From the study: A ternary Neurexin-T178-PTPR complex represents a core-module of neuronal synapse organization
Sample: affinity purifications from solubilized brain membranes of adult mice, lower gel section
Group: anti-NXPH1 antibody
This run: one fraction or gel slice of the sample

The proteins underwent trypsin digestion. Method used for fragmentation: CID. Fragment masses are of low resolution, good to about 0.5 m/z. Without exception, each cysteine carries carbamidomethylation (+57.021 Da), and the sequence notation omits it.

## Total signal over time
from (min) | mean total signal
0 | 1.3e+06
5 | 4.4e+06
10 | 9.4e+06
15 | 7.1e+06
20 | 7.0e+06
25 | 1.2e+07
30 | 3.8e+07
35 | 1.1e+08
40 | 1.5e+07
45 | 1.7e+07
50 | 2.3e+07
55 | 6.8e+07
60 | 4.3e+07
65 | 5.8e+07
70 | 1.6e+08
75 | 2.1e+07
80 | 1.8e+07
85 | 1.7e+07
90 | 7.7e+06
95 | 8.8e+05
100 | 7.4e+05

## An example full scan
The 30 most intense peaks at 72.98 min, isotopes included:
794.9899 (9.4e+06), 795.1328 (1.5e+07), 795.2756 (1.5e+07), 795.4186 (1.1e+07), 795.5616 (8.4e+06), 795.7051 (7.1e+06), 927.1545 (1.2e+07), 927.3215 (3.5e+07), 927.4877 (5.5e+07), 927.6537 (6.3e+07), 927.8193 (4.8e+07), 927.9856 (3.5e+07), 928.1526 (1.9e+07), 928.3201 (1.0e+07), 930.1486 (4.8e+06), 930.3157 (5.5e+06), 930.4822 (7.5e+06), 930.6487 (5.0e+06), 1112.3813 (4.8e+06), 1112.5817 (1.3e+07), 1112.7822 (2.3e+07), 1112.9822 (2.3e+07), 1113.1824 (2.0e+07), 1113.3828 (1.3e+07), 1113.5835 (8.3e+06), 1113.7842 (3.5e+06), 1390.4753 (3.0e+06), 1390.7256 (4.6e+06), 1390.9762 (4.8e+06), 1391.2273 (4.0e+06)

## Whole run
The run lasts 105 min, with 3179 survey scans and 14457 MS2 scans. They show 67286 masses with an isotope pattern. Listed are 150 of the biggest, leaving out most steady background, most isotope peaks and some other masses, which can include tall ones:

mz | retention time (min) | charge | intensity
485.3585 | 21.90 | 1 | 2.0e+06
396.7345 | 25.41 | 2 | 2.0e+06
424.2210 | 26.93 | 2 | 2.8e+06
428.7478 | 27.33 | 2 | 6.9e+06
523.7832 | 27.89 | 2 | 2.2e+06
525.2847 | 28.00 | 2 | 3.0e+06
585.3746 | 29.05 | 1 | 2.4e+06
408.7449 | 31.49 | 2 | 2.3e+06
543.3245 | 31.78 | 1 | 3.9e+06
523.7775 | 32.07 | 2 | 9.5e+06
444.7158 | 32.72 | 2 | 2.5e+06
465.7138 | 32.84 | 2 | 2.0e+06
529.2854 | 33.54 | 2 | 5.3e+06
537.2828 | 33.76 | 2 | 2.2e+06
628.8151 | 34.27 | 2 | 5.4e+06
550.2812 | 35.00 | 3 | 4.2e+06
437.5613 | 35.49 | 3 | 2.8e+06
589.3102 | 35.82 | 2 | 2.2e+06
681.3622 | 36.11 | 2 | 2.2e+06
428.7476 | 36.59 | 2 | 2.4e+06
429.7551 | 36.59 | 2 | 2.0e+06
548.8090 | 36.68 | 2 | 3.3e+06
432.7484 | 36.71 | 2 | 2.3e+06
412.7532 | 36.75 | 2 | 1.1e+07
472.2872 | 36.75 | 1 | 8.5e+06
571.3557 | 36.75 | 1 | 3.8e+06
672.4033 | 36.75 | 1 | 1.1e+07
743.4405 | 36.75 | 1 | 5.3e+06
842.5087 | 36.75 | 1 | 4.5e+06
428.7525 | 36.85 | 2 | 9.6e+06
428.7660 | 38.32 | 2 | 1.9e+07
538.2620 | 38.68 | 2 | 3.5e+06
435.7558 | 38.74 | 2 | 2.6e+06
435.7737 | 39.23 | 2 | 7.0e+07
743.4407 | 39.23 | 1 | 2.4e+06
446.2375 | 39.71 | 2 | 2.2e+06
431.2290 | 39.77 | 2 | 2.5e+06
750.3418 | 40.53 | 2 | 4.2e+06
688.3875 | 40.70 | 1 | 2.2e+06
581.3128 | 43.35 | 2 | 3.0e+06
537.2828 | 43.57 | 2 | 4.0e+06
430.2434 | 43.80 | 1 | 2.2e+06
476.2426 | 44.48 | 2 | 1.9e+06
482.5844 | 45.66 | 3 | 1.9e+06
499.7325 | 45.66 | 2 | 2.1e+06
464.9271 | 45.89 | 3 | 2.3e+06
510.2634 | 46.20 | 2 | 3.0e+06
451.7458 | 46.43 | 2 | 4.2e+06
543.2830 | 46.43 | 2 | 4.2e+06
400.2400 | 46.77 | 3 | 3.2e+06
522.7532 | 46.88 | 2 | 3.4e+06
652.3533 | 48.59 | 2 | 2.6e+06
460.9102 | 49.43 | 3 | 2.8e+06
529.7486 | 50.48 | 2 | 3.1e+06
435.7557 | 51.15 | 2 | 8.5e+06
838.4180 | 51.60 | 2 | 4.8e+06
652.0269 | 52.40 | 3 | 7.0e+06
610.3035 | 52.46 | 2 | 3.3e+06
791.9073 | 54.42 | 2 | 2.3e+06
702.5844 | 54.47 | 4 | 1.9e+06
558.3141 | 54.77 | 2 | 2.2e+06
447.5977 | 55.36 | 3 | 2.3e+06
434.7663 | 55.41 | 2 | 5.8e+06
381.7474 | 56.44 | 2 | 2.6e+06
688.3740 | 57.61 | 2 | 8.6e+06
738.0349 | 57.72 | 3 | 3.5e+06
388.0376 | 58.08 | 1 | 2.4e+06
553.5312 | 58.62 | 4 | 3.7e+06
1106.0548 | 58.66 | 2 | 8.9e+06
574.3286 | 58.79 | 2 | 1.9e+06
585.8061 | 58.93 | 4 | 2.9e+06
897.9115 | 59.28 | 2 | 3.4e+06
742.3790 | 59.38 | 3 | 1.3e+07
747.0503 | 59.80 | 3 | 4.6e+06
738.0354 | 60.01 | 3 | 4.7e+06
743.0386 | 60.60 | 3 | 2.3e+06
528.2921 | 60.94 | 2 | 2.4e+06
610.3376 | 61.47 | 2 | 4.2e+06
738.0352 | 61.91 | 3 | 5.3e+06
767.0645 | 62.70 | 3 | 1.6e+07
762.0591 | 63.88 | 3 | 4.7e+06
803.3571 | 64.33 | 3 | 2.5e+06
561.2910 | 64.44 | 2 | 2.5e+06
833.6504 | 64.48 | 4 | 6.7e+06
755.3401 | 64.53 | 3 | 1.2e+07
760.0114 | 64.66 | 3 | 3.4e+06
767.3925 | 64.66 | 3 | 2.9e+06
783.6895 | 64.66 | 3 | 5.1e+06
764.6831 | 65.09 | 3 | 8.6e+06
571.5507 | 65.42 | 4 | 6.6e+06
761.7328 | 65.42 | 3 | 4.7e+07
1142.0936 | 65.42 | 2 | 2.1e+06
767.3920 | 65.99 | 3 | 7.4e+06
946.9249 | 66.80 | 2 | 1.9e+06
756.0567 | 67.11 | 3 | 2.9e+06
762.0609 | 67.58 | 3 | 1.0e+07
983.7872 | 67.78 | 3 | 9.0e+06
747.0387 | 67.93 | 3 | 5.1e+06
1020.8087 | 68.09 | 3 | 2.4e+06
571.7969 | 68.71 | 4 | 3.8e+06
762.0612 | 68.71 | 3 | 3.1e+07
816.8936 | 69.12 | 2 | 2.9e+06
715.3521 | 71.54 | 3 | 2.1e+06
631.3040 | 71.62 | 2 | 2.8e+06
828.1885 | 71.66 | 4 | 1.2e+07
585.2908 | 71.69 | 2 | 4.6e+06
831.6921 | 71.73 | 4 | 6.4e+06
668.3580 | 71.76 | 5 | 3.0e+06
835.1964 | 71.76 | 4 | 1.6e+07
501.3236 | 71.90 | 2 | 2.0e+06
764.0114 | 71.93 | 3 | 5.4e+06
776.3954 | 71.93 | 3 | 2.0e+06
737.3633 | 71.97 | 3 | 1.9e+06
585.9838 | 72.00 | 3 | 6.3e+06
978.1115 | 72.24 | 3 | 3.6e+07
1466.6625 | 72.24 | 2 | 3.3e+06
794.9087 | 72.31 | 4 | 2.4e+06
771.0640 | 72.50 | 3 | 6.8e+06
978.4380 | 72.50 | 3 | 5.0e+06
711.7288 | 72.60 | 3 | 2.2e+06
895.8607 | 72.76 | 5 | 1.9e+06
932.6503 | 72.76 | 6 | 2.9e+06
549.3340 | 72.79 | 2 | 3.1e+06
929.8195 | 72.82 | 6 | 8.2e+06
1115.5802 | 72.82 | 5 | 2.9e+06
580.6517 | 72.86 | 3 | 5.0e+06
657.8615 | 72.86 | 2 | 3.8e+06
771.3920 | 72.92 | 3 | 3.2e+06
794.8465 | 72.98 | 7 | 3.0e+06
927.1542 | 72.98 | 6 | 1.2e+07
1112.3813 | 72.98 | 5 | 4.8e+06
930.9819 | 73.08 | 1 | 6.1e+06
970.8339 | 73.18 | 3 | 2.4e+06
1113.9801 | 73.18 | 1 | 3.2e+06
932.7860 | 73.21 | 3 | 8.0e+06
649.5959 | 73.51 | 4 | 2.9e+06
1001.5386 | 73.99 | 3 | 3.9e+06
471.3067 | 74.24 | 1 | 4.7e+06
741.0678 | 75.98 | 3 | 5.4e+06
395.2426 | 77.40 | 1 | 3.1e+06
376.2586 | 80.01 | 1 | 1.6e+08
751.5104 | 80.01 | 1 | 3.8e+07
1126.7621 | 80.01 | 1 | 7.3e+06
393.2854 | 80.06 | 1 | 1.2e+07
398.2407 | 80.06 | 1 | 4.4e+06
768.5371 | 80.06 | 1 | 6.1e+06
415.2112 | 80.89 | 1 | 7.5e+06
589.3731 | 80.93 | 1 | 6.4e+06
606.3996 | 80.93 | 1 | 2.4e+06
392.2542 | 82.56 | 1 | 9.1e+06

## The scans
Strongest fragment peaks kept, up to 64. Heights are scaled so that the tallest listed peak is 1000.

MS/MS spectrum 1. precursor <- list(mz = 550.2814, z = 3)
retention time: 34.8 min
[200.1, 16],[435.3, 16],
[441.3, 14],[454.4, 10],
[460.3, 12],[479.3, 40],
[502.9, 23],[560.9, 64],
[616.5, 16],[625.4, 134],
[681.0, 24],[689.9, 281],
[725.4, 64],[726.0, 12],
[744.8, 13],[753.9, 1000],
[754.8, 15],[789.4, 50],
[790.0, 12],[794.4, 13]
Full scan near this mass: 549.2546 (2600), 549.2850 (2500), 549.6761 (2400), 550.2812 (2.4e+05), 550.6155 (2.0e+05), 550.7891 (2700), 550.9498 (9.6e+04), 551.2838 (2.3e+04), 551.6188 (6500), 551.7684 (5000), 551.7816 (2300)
What each peak is:
479.3,y8(2+)
560.9,y9(2+) +Y
625.4,y10(2+) +E
689.9,y11(2+) +E
725.4,y12(2+) +A
753.9,y13(2+) +G
502.9,y13(3+)
789.4,y14(2+) +A
681.0,y11-H2O(2+)
Ranking:
- AAGAEEYAQQEVVKR: near certain, 99%
Source protein: 2',3'-cyclic-nucleotide 3'-phosphodiesterase (Cnp, P16330)

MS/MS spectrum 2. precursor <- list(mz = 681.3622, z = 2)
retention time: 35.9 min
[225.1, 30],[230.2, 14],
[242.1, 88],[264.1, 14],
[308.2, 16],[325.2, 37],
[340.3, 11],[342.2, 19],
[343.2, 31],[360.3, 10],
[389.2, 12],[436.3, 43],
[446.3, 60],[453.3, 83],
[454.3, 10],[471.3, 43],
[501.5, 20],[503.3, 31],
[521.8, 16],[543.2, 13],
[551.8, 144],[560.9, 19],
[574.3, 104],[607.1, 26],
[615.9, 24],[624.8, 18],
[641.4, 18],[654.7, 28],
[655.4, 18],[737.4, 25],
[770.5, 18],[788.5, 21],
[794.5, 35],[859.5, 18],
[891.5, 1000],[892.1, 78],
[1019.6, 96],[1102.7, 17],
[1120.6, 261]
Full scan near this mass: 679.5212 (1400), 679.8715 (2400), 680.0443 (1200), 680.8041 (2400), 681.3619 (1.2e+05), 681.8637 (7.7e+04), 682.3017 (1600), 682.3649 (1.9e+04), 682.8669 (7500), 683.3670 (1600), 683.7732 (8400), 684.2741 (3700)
What each peak is:
389.2,y3 +TLR
503.3,y4 +N
574.3,y5 +A
737.4,y6 +Y
794.5,y7 +G
891.5,y8 +P
446.3,y8(2+)
1019.6,y9 +Q
1120.6,y10 +T
242.1,b2 +IQ
343.2,b3 +T
471.3,b4 +Q
788.5,b7 +PGY
859.5,b8 +A
551.8,y10-H2O(2+)
615.9,y11-H2O(2+)
225.1,b2-NH3
325.2,b3-H2O
453.3,b4-H2O
Ranking:
- IQTQPGYANTLR: near certain, 99%
Source protein: Solute carrier family 25 member 3 (Slc25a3, Q8VEM8)

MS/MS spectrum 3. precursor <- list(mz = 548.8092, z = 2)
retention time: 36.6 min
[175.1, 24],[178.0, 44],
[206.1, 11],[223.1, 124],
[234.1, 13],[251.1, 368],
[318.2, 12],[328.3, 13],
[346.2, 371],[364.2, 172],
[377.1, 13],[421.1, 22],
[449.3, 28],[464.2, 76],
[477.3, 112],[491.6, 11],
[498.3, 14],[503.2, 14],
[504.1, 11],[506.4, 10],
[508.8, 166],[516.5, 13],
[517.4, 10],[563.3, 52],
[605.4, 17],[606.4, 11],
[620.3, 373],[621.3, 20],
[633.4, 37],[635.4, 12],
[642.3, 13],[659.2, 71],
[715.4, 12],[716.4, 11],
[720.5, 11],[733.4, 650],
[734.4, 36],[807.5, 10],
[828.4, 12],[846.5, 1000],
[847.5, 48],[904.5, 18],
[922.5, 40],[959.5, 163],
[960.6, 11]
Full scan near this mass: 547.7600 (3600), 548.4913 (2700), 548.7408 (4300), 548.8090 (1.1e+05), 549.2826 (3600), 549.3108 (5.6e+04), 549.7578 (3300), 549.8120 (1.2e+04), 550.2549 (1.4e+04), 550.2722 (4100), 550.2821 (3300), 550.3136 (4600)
What each peak is:
175.1,y1 +R
377.1,y3 +SD
464.2,y4 +S
563.3,y5 +V
620.3,y6 +G
733.4,y7 +I
846.5,y8 +I
959.5,y9 +L
251.1,b2 +HL
364.2,b3 +I
477.3,b4 +I
633.4,b6 +GV
807.5,b8 +SS
922.5,b9 +D
346.2,b3-H2O
223.1,a2
449.3,a4
621.3,y6+i
734.4,y7+i
847.5,y8+i
960.6,y9+i
Ranking:
- HLIIGVSSDR: near certain, 99%
Source protein: ATP synthase F(1) complex subunit gamma, mitochondrial (Atp5f1c, Q91VR2)

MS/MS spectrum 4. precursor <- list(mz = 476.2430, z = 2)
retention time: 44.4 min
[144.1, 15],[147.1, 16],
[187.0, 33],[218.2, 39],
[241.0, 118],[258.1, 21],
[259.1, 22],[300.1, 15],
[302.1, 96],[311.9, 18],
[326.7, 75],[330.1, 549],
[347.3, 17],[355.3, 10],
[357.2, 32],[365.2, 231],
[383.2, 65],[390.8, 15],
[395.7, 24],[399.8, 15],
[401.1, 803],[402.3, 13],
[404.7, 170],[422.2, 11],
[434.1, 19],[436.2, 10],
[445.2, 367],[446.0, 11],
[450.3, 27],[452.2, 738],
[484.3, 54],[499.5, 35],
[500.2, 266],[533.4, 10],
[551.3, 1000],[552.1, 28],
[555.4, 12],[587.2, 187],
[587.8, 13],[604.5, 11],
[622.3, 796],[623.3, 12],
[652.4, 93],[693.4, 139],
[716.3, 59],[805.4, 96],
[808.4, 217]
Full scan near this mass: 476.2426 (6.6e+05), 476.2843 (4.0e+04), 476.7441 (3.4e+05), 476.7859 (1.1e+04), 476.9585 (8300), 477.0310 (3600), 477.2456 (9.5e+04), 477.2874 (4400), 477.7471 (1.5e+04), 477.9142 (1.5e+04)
What each peak is:
147.1,y1 +K
218.2,y2 +A
365.2,y3 +F
452.2,y4 +S
551.3,y5 +V
622.3,y6 +A
693.4,y7 +A
808.4,y8 +D
404.7,y8(2+)
259.1,b2 +[Acetyl]-TD
330.1,b3 +A
401.1,b4 +A
500.2,b5 +V
587.2,b6 +S
805.4,b8 +FA
395.7,y8-H2O(2+)
241.0,b2-H2O
383.2,b4-H2O
716.3,b7-H2O
302.1,a3
402.3,b4+i
552.1,y5+i
623.3,y6+i
Ranking:
- [Acetyl]-TDAAVSFAK: near certain, 99%
Source protein: ADP/ATP translocase 2 (Slc25a5, P51881)

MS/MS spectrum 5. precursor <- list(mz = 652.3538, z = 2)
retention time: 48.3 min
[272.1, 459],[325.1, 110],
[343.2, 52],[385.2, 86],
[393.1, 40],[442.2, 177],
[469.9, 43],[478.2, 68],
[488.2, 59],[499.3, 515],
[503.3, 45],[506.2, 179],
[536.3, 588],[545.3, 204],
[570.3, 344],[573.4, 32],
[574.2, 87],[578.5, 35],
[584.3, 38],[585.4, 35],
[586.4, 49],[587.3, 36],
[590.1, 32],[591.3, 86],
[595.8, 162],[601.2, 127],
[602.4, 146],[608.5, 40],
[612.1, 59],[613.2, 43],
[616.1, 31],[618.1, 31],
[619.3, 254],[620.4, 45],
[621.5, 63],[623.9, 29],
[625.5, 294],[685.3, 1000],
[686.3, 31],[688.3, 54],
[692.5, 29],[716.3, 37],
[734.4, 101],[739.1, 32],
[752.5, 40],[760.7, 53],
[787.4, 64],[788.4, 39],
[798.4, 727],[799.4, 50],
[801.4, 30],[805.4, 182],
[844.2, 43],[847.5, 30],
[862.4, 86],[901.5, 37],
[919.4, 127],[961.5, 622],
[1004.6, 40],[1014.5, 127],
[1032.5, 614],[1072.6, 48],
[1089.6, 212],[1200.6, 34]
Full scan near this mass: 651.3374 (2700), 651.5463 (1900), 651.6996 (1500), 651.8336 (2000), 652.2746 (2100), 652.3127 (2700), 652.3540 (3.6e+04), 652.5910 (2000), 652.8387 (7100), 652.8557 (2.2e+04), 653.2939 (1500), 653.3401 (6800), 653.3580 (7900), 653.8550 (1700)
What each peak is:
272.1,y2 +PR
385.2,y3 +I
442.2,y4 +G
499.3,y5 +G
570.3,y6 +A
685.3,y7 +D
798.4,y8 +L
961.5,y9 +Y
1089.6,y10 +Q
545.3,y10(2+)
595.8,y11(2+) +T
343.2,b3 +ITQ
506.2,b4 +Y
619.3,b5 +L
734.4,b6 +D
805.4,b7 +A
862.4,b8 +G
919.4,b9 +G
1032.5,b10 +I
1072.6,y10-NH3
536.3,y10-H2O(2+)
325.1,b3-H2O
488.2,b4-H2O
601.2,b5-H2O
602.4,b5-NH3
716.3,b6-H2O
787.4,b7-H2O
901.5,b9-H2O
1014.5,b10-H2O
478.2,a4
591.3,a5
620.4,b5+i
686.3,y7+i
799.4,y8+i
Ranking:
- ITQYLDAGGIPR: near certain, 99%
Source protein: Calcium/calmodulin-dependent protein kinase type II subunit alpha (Camk2a, P11798)

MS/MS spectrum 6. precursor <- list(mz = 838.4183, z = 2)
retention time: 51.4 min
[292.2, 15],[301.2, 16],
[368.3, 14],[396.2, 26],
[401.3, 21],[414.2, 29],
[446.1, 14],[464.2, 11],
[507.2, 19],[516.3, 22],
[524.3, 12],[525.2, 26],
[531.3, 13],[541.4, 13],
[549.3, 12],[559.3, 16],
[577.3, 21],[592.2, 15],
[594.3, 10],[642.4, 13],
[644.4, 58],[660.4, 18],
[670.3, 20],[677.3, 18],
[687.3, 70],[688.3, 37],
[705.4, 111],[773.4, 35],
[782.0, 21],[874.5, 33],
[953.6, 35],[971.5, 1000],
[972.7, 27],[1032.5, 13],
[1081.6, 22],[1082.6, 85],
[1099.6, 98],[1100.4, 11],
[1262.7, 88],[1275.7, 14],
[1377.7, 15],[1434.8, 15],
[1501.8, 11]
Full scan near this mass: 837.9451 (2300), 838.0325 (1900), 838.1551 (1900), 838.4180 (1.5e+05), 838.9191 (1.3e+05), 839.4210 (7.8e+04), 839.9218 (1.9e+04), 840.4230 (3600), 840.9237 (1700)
What each peak is:
401.3,y3 +ILR
516.3,y4 +D
644.4,y5 +Q
773.4,y6 +E
874.5,y7 +T
971.5,y8 +P
1099.6,y9 +Q
1262.7,y10 +Y
782.0,y14(2+)
414.2,b5
577.3,b6 +Y
705.4,b7 +Q
1032.5,b10 +PTE
953.6,y8-H2O
1081.6,y9-H2O
1082.6,y9-NH3
396.2,b5-H2O
559.3,b6-H2O
687.3,b7-H2O
972.7,y8+i
1100.4,y9+i
Ranking:
- IGAGDYQPTEQDILR: near certain, 99%
Source protein: Guanine nucleotide-binding protein G(o) subunit alpha (Gnao1, P18872)

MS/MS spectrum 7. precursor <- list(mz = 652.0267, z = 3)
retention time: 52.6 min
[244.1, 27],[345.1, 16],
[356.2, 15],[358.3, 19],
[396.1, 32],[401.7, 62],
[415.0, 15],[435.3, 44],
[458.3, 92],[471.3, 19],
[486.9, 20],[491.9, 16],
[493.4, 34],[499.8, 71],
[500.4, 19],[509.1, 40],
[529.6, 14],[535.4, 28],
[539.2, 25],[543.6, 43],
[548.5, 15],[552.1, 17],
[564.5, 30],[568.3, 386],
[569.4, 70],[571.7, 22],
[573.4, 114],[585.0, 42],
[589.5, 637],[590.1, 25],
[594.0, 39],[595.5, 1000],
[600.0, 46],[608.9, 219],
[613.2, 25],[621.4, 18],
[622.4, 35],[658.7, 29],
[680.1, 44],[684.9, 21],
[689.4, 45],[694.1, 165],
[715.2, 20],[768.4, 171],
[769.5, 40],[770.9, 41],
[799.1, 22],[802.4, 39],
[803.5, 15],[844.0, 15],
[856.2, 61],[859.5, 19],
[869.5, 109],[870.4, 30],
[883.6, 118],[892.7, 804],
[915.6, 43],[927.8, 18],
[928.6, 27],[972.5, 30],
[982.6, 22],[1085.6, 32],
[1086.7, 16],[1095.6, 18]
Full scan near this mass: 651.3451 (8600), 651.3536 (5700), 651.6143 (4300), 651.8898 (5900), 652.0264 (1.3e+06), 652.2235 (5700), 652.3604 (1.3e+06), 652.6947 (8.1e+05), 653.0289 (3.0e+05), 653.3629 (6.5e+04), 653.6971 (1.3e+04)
What each peak is:
244.1,y2 +PK
568.3,y5 +PLN
768.4,y7 +EA
869.5,y8 +T
435.3,y8(2+)
982.6,y9 +L
1095.6,y10 +L
892.7,y16(2+)
595.5,y16(3+)
972.5,b9
486.9,b9(2+)
1085.6,b10 +L
594.0,b11(2+) +T
694.1,b13(2+) +EA
799.1,b15(2+) +PL
856.2,b16(2+) +N
883.6,y16-H2O(2+)
569.4,y5+i
769.5,y7+i
870.4,y8+i
1086.7,b10+i
Ranking:
- VAPEEHPVLLTEAPLNPK: very likely, 90%
- VAPDEHPILLTEAPLNPK: long shot, 10%
Another sequence also explains some of the peaks.
Source protein: Actin, cytoplasmic 2 (Actg1, P63260) (or a close relative)

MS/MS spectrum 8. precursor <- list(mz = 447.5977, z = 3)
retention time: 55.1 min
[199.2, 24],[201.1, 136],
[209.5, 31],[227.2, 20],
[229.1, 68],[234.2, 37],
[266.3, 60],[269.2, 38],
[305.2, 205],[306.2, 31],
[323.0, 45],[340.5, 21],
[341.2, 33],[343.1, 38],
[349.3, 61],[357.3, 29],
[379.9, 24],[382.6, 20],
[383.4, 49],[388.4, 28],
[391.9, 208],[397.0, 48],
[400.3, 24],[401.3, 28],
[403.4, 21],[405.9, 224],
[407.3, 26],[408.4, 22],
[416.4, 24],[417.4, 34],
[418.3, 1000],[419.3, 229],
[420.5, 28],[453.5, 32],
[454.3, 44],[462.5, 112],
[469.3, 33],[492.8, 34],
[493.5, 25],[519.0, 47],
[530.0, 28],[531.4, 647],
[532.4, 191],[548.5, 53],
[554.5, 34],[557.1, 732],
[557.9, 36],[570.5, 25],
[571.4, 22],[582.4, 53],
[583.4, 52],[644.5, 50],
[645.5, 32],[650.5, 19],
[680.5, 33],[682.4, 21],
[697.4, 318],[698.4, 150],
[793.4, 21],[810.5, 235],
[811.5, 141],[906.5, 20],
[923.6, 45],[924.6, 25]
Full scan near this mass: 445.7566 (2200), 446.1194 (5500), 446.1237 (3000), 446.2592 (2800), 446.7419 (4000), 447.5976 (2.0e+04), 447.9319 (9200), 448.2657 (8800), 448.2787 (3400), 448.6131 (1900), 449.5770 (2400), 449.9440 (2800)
What each peak is:
234.2,y2 +SK
305.2,y3 +A
418.3,y4 +L
531.4,y5 +L
644.5,y6 +L
379.9,y7(2+) +N
557.1,y10(2+) +KPE
229.1,b2 +DL
357.3,b3 +K
454.3,b4 +P
697.4,b6 +EN
349.3,b6(2+)
810.5,b7 +L
405.9,b7(2+)
923.6,b8 +L
462.5,b8(2+)
400.3,y4-H2O
401.3,y4-NH3
201.1,a2
419.3,y4+i
532.4,y5+i
698.4,b6+i
811.5,b7+i
924.6,b8+i
Ranking:
- DLKPENLLLASK: near certain, 99%
Source protein: Calcium/calmodulin-dependent protein kinase type II subunit beta (Camk2b, P28652) (or a close relative)

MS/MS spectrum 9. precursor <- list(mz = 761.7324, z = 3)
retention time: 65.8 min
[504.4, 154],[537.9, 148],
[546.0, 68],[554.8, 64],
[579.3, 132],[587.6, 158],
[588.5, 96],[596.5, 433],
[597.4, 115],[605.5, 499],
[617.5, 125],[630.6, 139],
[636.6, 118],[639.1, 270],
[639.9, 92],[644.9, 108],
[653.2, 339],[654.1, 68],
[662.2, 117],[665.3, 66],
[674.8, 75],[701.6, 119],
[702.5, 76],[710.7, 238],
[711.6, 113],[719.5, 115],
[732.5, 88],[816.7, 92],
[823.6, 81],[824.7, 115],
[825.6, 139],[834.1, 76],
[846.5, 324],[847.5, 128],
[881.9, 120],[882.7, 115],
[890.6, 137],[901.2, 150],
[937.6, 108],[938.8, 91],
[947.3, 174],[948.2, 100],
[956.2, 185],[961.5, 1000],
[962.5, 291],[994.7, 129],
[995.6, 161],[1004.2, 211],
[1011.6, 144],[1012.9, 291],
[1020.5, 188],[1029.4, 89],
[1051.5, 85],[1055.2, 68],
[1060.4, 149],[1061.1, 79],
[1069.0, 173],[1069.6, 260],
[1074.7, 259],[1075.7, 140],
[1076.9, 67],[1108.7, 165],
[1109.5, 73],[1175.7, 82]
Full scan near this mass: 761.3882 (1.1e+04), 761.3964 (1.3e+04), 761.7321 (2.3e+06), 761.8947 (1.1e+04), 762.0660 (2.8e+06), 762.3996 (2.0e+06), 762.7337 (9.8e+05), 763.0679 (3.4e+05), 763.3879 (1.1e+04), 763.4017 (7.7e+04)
What each peak is:
504.4,y4
617.5,y5 +I
732.5,y6 +D
846.5,y7 +N
961.5,y8 +D
1074.7,y9 +L
1175.7,y10 +T
823.6,b7
937.6,b8 +N
1108.7,b10 +GN
554.8,b10(2+)
605.5,b11(2+) +T
662.2,b12(2+) +L
719.5,b13(2+) +D
834.1,b15(2+) +ND
890.6,b16(2+) +I
956.2,b17(2+) +M
1069.0,b19(2+) +LI
546.0,b10-H2O(2+)
596.5,b11-H2O(2+)
847.5,y7+i
962.5,y8+i
1075.7,y9+i
1109.5,b10+i
Ranking:
- IITHPNFNGNTLDNDIMLIK: near certain, 99%
Source protein: Trypsin (P00761, Sus scrofa), a common contaminant

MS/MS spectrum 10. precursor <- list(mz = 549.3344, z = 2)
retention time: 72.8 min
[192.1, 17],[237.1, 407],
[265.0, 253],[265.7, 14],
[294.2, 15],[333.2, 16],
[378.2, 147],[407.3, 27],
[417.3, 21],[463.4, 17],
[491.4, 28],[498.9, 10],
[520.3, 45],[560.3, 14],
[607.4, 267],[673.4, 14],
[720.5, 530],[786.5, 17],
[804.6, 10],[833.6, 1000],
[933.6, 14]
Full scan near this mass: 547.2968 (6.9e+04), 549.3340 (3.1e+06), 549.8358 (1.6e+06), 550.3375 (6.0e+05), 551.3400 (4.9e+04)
What each peak is:
294.2,y2 +FK
407.3,y3 +L
520.3,y4 +I
607.4,y5 +S
720.5,y6 +I
833.6,y7 +I
417.3,y7(2+)
265.0,b2 +TY
378.2,b3 +I
491.4,b4 +I
560.3,b5-H2O
673.4,b6-H2O
786.5,b7-H2O
933.6,b8-H2O
237.1,a2
Ranking:
- TYIISILFK: near certain, 99%
Source protein: Gap junction alpha-1 protein (Gja1, P23242) (or a close relative)

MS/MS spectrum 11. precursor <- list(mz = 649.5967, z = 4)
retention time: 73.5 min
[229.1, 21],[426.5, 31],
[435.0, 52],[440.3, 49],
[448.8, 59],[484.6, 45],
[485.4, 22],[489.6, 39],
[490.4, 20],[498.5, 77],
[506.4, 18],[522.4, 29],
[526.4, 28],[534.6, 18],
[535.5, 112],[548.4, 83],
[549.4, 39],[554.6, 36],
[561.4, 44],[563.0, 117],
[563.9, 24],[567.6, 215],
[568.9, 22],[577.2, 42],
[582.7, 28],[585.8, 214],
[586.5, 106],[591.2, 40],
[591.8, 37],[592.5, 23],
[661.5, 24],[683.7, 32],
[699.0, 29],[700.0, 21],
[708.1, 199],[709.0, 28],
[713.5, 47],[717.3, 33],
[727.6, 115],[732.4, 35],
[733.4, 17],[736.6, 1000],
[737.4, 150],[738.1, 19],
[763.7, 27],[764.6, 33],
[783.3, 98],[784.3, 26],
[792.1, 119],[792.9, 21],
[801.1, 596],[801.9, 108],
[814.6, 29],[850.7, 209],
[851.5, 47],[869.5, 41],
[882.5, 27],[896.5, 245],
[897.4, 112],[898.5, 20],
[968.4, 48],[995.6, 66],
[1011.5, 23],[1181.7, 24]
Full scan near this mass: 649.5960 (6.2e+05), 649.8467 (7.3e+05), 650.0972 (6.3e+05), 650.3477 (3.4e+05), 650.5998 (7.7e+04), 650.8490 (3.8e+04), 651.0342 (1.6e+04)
What each peak is:
548.4,y5
661.5,y6 +I
732.4,y7 +A
869.5,y8 +H
535.5,y10(2+) +TV
585.8,y11(2+) +T
708.1,y13(2+) +LM
736.6,y14(2+) +G
801.1,y15(2+) +E
850.7,y16(2+) +V
567.6,y16(3+)
783.3,b7
896.5,b8 +I
448.8,b8(2+)
995.6,b9 +V
563.0,b10(2+) +E
1181.7,b11 +G
713.5,b13(2+) +LM
814.6,b15(2+) +TT
727.6,y14-H2O(2+)
792.1,y15-H2O(2+)
549.4,y5+i
733.4,y7+i
784.3,b7+i
897.4,b8+i
Ranking:
- VIHDNFGIVEGLMTTVHAITATQK: near certain, 99%
Source protein: Glyceraldehyde-3-phosphate dehydrogenase (Gapdh, P16858)

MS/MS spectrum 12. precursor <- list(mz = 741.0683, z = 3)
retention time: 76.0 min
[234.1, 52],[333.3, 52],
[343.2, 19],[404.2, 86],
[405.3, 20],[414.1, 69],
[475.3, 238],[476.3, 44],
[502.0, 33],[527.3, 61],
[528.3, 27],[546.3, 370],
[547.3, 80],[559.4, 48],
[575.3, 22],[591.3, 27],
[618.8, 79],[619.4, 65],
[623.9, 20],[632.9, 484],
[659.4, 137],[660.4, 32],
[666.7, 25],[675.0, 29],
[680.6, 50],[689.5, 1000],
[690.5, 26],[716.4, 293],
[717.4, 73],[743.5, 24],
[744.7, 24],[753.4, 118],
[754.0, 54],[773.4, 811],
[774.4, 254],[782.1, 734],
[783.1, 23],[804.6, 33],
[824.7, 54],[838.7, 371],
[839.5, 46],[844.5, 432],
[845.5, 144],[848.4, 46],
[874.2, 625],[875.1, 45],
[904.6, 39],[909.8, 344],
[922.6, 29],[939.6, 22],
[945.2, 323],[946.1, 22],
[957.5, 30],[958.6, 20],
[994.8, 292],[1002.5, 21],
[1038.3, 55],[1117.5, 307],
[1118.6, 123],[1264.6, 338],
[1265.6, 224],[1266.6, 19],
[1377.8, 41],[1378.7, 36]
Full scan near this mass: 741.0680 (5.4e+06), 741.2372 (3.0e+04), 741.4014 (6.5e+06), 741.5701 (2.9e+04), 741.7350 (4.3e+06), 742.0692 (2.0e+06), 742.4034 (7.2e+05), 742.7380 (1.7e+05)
What each peak is:
234.1,y2 +SK
333.3,y3 +V
404.2,y4 +A
475.3,y5 +A
546.3,y6 +A
659.4,y7 +I
716.4,y8 +G
773.4,y9 +G
844.5,y10 +A
957.5,y11 +L
804.6,y16(2+)
904.6,y18(2+) +LS
343.2,b3 +[Acetyl]-GDQ
414.1,b4 +A
527.3,b5 +L
1002.5,b9
1117.5,b10 +D
559.4,b10(2+)
1264.6,b11 +F
632.9,b11(2+)
1377.8,b12 +L
689.5,b12(2+)
753.4,b14(2+) +AG
782.1,b15(2+) +G
838.7,b16(2+) +I
874.2,b17(2+) +A
909.8,b18(2+) +A
945.2,b19(2+) +A
994.8,b20(2+) +V
405.3,y4+i
476.3,y5+i
547.3,y6+i
660.4,y7+i
717.4,y8+i
774.4,y9+i
845.5,y10+i
958.6,y11+i
1118.6,b10+i
1265.6,b11+i
1378.7,b12+i
Ranking:
- [Acetyl]-GDQALSFLKDFLAGGIAAAVSK: near certain, 99%
Source protein: ADP/ATP translocase 1 (Slc25a4, P48962)

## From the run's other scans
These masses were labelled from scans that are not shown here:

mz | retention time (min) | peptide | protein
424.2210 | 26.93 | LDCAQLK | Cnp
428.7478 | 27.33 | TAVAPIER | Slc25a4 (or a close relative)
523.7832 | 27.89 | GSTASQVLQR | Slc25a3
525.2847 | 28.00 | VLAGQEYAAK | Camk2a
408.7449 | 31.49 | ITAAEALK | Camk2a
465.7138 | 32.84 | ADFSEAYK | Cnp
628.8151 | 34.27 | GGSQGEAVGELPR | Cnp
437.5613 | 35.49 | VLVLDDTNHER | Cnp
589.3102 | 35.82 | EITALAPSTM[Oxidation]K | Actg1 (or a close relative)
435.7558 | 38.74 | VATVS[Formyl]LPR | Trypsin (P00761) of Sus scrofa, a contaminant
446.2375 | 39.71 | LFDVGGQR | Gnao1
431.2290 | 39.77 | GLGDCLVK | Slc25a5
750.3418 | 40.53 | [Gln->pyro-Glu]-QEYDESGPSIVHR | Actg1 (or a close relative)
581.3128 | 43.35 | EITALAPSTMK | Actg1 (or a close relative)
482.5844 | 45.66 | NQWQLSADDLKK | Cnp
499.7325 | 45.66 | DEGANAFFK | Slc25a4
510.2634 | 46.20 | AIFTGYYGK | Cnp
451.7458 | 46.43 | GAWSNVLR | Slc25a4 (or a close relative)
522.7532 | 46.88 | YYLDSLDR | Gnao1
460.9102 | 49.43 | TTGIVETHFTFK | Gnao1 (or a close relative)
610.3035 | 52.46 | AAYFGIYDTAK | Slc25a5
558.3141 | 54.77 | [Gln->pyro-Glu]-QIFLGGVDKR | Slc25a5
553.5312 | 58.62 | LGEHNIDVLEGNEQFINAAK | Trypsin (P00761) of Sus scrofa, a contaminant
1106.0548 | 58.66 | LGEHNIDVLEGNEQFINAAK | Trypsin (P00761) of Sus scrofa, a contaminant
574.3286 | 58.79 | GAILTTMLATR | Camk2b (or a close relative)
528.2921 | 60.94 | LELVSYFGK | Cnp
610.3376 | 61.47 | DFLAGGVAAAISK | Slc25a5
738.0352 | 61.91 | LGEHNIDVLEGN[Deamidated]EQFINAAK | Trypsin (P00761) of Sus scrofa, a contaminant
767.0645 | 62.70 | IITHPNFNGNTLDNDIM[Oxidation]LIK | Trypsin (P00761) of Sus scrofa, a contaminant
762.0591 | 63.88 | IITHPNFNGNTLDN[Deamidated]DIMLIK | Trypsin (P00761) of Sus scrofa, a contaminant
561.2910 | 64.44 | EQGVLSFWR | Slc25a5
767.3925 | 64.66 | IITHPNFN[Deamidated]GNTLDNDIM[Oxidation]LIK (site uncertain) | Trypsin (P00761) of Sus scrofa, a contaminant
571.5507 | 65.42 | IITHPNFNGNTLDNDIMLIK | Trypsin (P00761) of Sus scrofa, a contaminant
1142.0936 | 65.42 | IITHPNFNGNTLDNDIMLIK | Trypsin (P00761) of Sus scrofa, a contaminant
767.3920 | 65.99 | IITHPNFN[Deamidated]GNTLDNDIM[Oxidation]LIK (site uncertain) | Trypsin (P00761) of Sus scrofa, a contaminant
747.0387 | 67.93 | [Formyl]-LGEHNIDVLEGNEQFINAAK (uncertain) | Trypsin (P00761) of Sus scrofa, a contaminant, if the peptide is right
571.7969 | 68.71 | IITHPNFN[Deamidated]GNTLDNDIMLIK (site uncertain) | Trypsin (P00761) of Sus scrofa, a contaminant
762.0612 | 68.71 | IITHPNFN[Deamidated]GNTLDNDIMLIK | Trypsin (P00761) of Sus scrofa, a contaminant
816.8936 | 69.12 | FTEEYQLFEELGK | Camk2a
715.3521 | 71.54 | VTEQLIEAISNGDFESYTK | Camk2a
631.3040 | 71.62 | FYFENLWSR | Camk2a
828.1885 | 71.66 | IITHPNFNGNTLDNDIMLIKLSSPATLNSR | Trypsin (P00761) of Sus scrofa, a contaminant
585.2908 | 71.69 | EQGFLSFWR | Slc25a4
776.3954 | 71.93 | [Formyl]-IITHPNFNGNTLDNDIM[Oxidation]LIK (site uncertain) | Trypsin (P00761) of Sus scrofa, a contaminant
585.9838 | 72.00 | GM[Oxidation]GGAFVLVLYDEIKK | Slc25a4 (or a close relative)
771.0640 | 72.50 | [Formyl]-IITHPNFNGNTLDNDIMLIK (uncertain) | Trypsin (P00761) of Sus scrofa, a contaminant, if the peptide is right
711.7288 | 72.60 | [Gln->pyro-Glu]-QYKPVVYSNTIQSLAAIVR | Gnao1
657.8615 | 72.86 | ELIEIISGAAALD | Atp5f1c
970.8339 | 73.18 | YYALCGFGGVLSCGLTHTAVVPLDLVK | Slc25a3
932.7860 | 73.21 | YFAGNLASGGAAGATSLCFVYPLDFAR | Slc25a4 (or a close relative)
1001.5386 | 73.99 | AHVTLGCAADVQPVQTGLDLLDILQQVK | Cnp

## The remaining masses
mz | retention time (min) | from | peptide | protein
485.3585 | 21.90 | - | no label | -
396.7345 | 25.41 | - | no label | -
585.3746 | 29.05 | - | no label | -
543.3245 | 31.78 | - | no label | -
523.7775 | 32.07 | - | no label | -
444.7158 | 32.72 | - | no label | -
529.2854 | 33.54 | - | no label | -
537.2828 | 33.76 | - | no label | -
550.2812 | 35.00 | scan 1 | AAGAEEYAQQEVVKR | Cnp
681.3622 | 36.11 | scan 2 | IQTQPGYANTLR | Slc25a3
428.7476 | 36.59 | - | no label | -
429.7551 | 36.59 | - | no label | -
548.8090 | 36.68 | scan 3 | HLIIGVSSDR | Atp5f1c
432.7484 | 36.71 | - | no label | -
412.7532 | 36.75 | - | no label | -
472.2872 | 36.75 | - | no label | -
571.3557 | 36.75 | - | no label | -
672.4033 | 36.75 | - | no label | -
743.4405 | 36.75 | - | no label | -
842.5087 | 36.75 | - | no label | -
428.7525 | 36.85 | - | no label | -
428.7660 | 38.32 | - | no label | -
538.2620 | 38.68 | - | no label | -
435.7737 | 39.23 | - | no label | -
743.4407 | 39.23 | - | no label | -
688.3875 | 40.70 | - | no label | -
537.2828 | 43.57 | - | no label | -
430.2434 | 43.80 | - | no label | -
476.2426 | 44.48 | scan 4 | [Acetyl]-TDAAVSFAK | Slc25a5
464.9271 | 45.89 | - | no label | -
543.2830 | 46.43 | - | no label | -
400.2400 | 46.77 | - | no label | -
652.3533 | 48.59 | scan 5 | ITQYLDAGGIPR | Camk2a
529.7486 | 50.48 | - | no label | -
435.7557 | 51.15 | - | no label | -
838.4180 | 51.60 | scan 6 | IGAGDYQPTEQDILR | Gnao1
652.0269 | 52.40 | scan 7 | VAPEEHPVLLTEAPLNPK | Actg1 (or a close relative)
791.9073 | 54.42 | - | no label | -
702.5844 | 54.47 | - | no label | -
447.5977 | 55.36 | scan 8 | DLKPENLLLASK | Camk2b (or a close relative)
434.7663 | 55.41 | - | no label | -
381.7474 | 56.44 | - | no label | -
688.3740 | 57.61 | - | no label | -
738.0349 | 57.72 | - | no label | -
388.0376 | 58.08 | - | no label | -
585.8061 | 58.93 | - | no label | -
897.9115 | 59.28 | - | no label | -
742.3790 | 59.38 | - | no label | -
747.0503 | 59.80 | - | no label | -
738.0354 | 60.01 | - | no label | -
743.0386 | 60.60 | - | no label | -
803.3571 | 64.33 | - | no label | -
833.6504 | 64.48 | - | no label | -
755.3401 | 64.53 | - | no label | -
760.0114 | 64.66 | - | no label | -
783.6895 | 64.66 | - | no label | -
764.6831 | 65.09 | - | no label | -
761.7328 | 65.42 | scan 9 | IITHPNFNGNTLDNDIMLIK | Trypsin (P00761) of Sus scrofa, a contaminant
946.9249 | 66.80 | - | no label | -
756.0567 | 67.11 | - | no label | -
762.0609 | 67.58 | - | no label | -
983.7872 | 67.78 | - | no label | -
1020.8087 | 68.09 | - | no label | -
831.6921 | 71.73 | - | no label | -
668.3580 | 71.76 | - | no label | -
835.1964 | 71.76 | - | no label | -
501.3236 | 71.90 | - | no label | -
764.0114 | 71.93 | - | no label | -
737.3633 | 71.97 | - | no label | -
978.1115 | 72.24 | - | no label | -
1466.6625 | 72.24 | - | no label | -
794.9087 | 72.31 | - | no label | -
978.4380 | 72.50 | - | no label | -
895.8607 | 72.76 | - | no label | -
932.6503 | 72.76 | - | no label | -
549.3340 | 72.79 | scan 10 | TYIISILFK | Gja1 (or a close relative)
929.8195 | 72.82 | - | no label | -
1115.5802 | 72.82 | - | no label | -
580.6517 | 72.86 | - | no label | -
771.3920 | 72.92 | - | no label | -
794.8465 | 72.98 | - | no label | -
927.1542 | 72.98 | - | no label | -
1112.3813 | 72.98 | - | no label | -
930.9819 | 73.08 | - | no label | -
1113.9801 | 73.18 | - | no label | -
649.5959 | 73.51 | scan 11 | VIHDNFGIVEGLMTTVHAITATQK | Gapdh
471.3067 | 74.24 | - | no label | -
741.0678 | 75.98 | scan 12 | [Acetyl]-GDQALSFLKDFLAGGIAAAVSK | Slc25a4
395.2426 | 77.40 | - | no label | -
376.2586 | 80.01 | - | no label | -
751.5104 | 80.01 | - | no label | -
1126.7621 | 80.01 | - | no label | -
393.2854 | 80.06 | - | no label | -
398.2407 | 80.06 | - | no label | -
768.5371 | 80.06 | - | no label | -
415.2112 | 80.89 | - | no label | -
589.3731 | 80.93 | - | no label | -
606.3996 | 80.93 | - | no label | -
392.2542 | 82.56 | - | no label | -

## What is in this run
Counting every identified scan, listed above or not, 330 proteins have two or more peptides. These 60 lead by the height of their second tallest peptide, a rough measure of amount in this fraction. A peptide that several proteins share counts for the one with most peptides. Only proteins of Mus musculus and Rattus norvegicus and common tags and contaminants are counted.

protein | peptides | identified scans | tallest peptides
Trypsin (P00761, Sus scrofa), a common contaminant | 48 | 400 | 1.5e+08 1.2e+08 1.1e+08
Actin, cytoplasmic 2 (Actg1, P63260) | 40 | 124 | 7.7e+06 7.0e+06 6.4e+06
ADP/ATP translocase 1 (Slc25a4, P48962) | 38 | 85 | 8.0e+06 6.9e+06 6.9e+06
Guanine nucleotide-binding protein G(o) subunit alpha (Gnao1, P18872) | 32 | 97 | 5.9e+06 4.8e+06 3.4e+06
2',3'-cyclic-nucleotide 3'-phosphodiesterase (Cnp, P16330) | 44 | 115 | 5.4e+06 4.2e+06 3.9e+06
ADP/ATP translocase 2 (Slc25a5, P51881) | 16 | 36 | 4.2e+06 3.3e+06 2.5e+06
ATP synthase F(1) complex subunit gamma, mitochondrial (Atp5f1c, Q91VR2) | 15 | 34 | 3.8e+06 3.3e+06 2.1e+06
Calcium/calmodulin-dependent protein kinase type II subunit alpha (Camk2a, P11798) | 24 | 58 | 3.0e+06 2.9e+06 2.8e+06
Solute carrier family 25 member 3 (Slc25a3, Q8VEM8) | 21 | 52 | 2.4e+06 2.2e+06 2.2e+06
Calcium/calmodulin-dependent protein kinase type II subunit beta (Camk2b, P28652) | 8 | 18 | 2.3e+06 1.9e+06 6.6e+05
Glyceraldehyde-3-phosphate dehydrogenase (Gapdh, P16858) | 21 | 57 | 2.9e+06 1.8e+06 1.2e+06
Gap junction alpha-1 protein (Gja1, P23242) | 24 | 52 | 3.1e+06 1.5e+06 1.1e+06
Keratin, type I cytoskeletal 10 (KRT10, P13645, Homo sapiens), a common contaminant | 37 | 58 | 1.5e+06 1.4e+06 1.3e+06
Complement C1q subcomponent subunit B (C1qb, P14106) | 6 | 14 | 1.5e+06 1.1e+06 7.3e+05
Ras-related protein Rab-3A (Rab3a, P63011) | 11 | 22 | 1.4e+06 9.7e+05 6.7e+05
Mitochondrial 2-oxoglutarate/malate carrier protein (Slc25a11, Q9CR62) | 17 | 24 | 1.9e+06 9.3e+05 5.9e+05
Myelin proteolipid protein (Plp1, P60202) | 10 | 14 | 1.1e+06 8.9e+05 6.4e+05
Cytochrome b-c1 complex subunit 2, mitochondrial (Uqcrc2, Q9DB77) | 23 | 44 | 9.1e+05 8.7e+05 8.6e+05
Alpha-S1-casein (CSN1S1, P02662, Bos taurus), a common contaminant | 6 | 9 | 1.5e+06 8.5e+05 1.1e+05
Complement C1q subcomponent subunit A (C1qa, P98086) | 8 | 16 | 1.4e+06 8.3e+05 7.2e+05
Keratin, type II cytoskeletal 1 (KRT1, P04264, Homo sapiens), a common contaminant | 42 | 69 | 3.6e+06 7.9e+05 7.2e+05
Acetyl-CoA acetyltransferase, mitochondrial (Acat1, Q8QZT1) | 19 | 35 | 8.4e+05 6.5e+05 4.6e+05
Complement C1q subcomponent subunit C (C1qc, Q02105) | 8 | 14 | 7.4e+05 6.3e+05 3.8e+05
ATP synthase F(0) complex subunit f, mitochondrial (Atp5mf, P56135) | 4 | 6 | 6.5e+05 5.7e+05 7.6e+04
Sideroflexin-3 (Sfxn3, Q91V61) | 17 | 28 | 6.5e+05 5.2e+05 4.4e+05
Myelin basic protein (Mbp, P02688, Rattus norvegicus) | 10 | 21 | 1.2e+06 5.2e+05 4.7e+05
Sodium/potassium-transporting ATPase subunit beta-1 (Atp1b1, P14094) | 9 | 16 | 6.8e+05 5.0e+05 4.0e+05
AP-2 complex subunit mu (Ap2m1, P84091) | 23 | 35 | 6.9e+05 4.5e+05 3.9e+05
Mitochondrial glutamate carrier 1 (Slc25a22, Q9D6M3) | 14 | 21 | 4.8e+05 4.4e+05 3.8e+05
Ras-related protein Rab-35 (Rab35, Q6PHN9) | 11 | 16 | 1.1e+06 4.1e+05 7.0e+04
MAb 31C6 light chain (LC, A0A0B6VQ20) | 20 | 31 | 8.3e+05 3.9e+05 3.2e+05
Keratin, type II cytoskeletal 2 epidermal (KRT2, P35908, Homo sapiens), a common contaminant | 30 | 35 | 4.0e+05 3.8e+05 2.7e+05
D-beta-hydroxybutyrate dehydrogenase, mitochondrial (Bdh1, Q80XN0) | 16 | 23 | 3.9e+05 3.8e+05 3.7e+05
Guanine nucleotide-binding protein G(z) subunit alpha (Gnaz, O70443) | 17 | 21 | 4.6e+05 3.7e+05 2.3e+05
Dynein light chain 2, cytoplasmic (Dynll2, Q9D0M5) | 6 | 8 | 4.3e+05 3.7e+05 3.1e+05
Cytochrome c oxidase subunit NDUFA4 (Ndufa4, Q62425) | 6 | 7 | 5.2e+05 3.6e+05 1.4e+05
Large ribosomal subunit protein uL10 (Rplp0, P14869) | 9 | 14 | 3.5e+05 3.5e+05 2.0e+05
Proline-rich transmembrane protein 1 (Prrt1, O35449) | 4 | 7 | 3.7e+05 3.5e+05 3.3e+04
Elongation factor Tu, mitochondrial (Tufm, Q8BFR5) | 16 | 19 | 3.6e+05 3.3e+05 3.0e+05
Very-long-chain enoyl-CoA reductase (Tecr, Q9CY27) | 12 | 19 | 3.4e+05 3.3e+05 2.3e+05
Septin-7 (Septin7, O55131) | 20 | 28 | 4.2e+05 3.2e+05 1.3e+05
Non-selective voltage-gated ion channel VDAC1 (Vdac1, Q60932) | 13 | 17 | 4.2e+05 3.2e+05 2.4e+05
ATP synthase peripheral stalk subunit OSCP, mitochondrial (Atp5po, Q9DB20) | 7 | 8 | 3.6e+05 3.2e+05 3.2e+05
Glial fibrillary acidic protein (Gfap, P03995) | 28 | 33 | 3.6e+05 3.1e+05 2.9e+05
Alpha-1,3/1,6-mannosyltransferase ALG2 (Alg2, Q9DBE8) | 16 | 18 | 5.9e+05 3.1e+05 2.7e+05
Guanine nucleotide-binding protein G(I)/G(S)/G(T) subunit beta-1 (Gnb1, P62874) | 10 | 10 | 3.4e+05 3.1e+05 1.1e+05
Tubulin alpha-1A chain (Tuba1a, P68369) (or a close relative) | 17 | 27 | 5.0e+05 3.0e+05 3.0e+05
Non-selective voltage-gated ion channel VDAC2 (Vdac2, Q60930) | 10 | 11 | 2.9e+05 2.9e+05 2.7e+05
NADH dehydrogenase [ubiquinone] 1 alpha subcomplex subunit 10, mitochondrial (Ndufa10, Q99LC3) | 8 | 9 | 3.2e+05 2.9e+05 1.2e+05
Non-selective voltage-gated ion channel VDAC3 (Vdac3, Q60931) | 12 | 16 | 3.4e+05 2.8e+05 2.1e+05
Elongation factor 1-alpha 1 (Eef1a1, P10126) | 16 | 24 | 7.7e+05 2.7e+05 2.4e+05
Septin-5 (Septin5, Q9Z2Q6) | 17 | 20 | 3.6e+05 2.7e+05 1.6e+05
Synaptogyrin-3 (Syngr3, Q8R191) | 6 | 8 | 4.9e+05 2.7e+05 2.1e+05
Phosphatidylserine synthase 1 (Ptdss1, Q99LH2) | 11 | 16 | 4.8e+05 2.5e+05 2.1e+05
Albumin (ALB, P02769, Bos taurus), a common contaminant | 13 | 14 | 2.6e+05 2.5e+05 2.0e+05
Keratin, type I cytoskeletal 16 (KRT16, P08779, Homo sapiens), a common contaminant | 12 | 13 | 3.9e+05 2.5e+05 5.8e+04
Very-long-chain (3R)-3-hydroxyacyl-CoA dehydratase 3 (Hacd3, Q8K2C9) | 7 | 8 | 5.7e+05 2.5e+05 1.5e+05
Isocitrate dehydrogenase [NAD] subunit, mitochondrial (Idh3b, Q91VA7) | 18 | 23 | 3.2e+05 2.4e+05 2.4e+05
Gamma-aminobutyric acid receptor subunit alpha-1 (Gabra1, P62812) | 13 | 16 | 2.5e+05 2.4e+05 1.1e+05
Guanine nucleotide-binding protein G(i) subunit alpha-2 (Gnai2, P08752) | 16 | 22 | 2.6e+05 2.3e+05 2.2e+05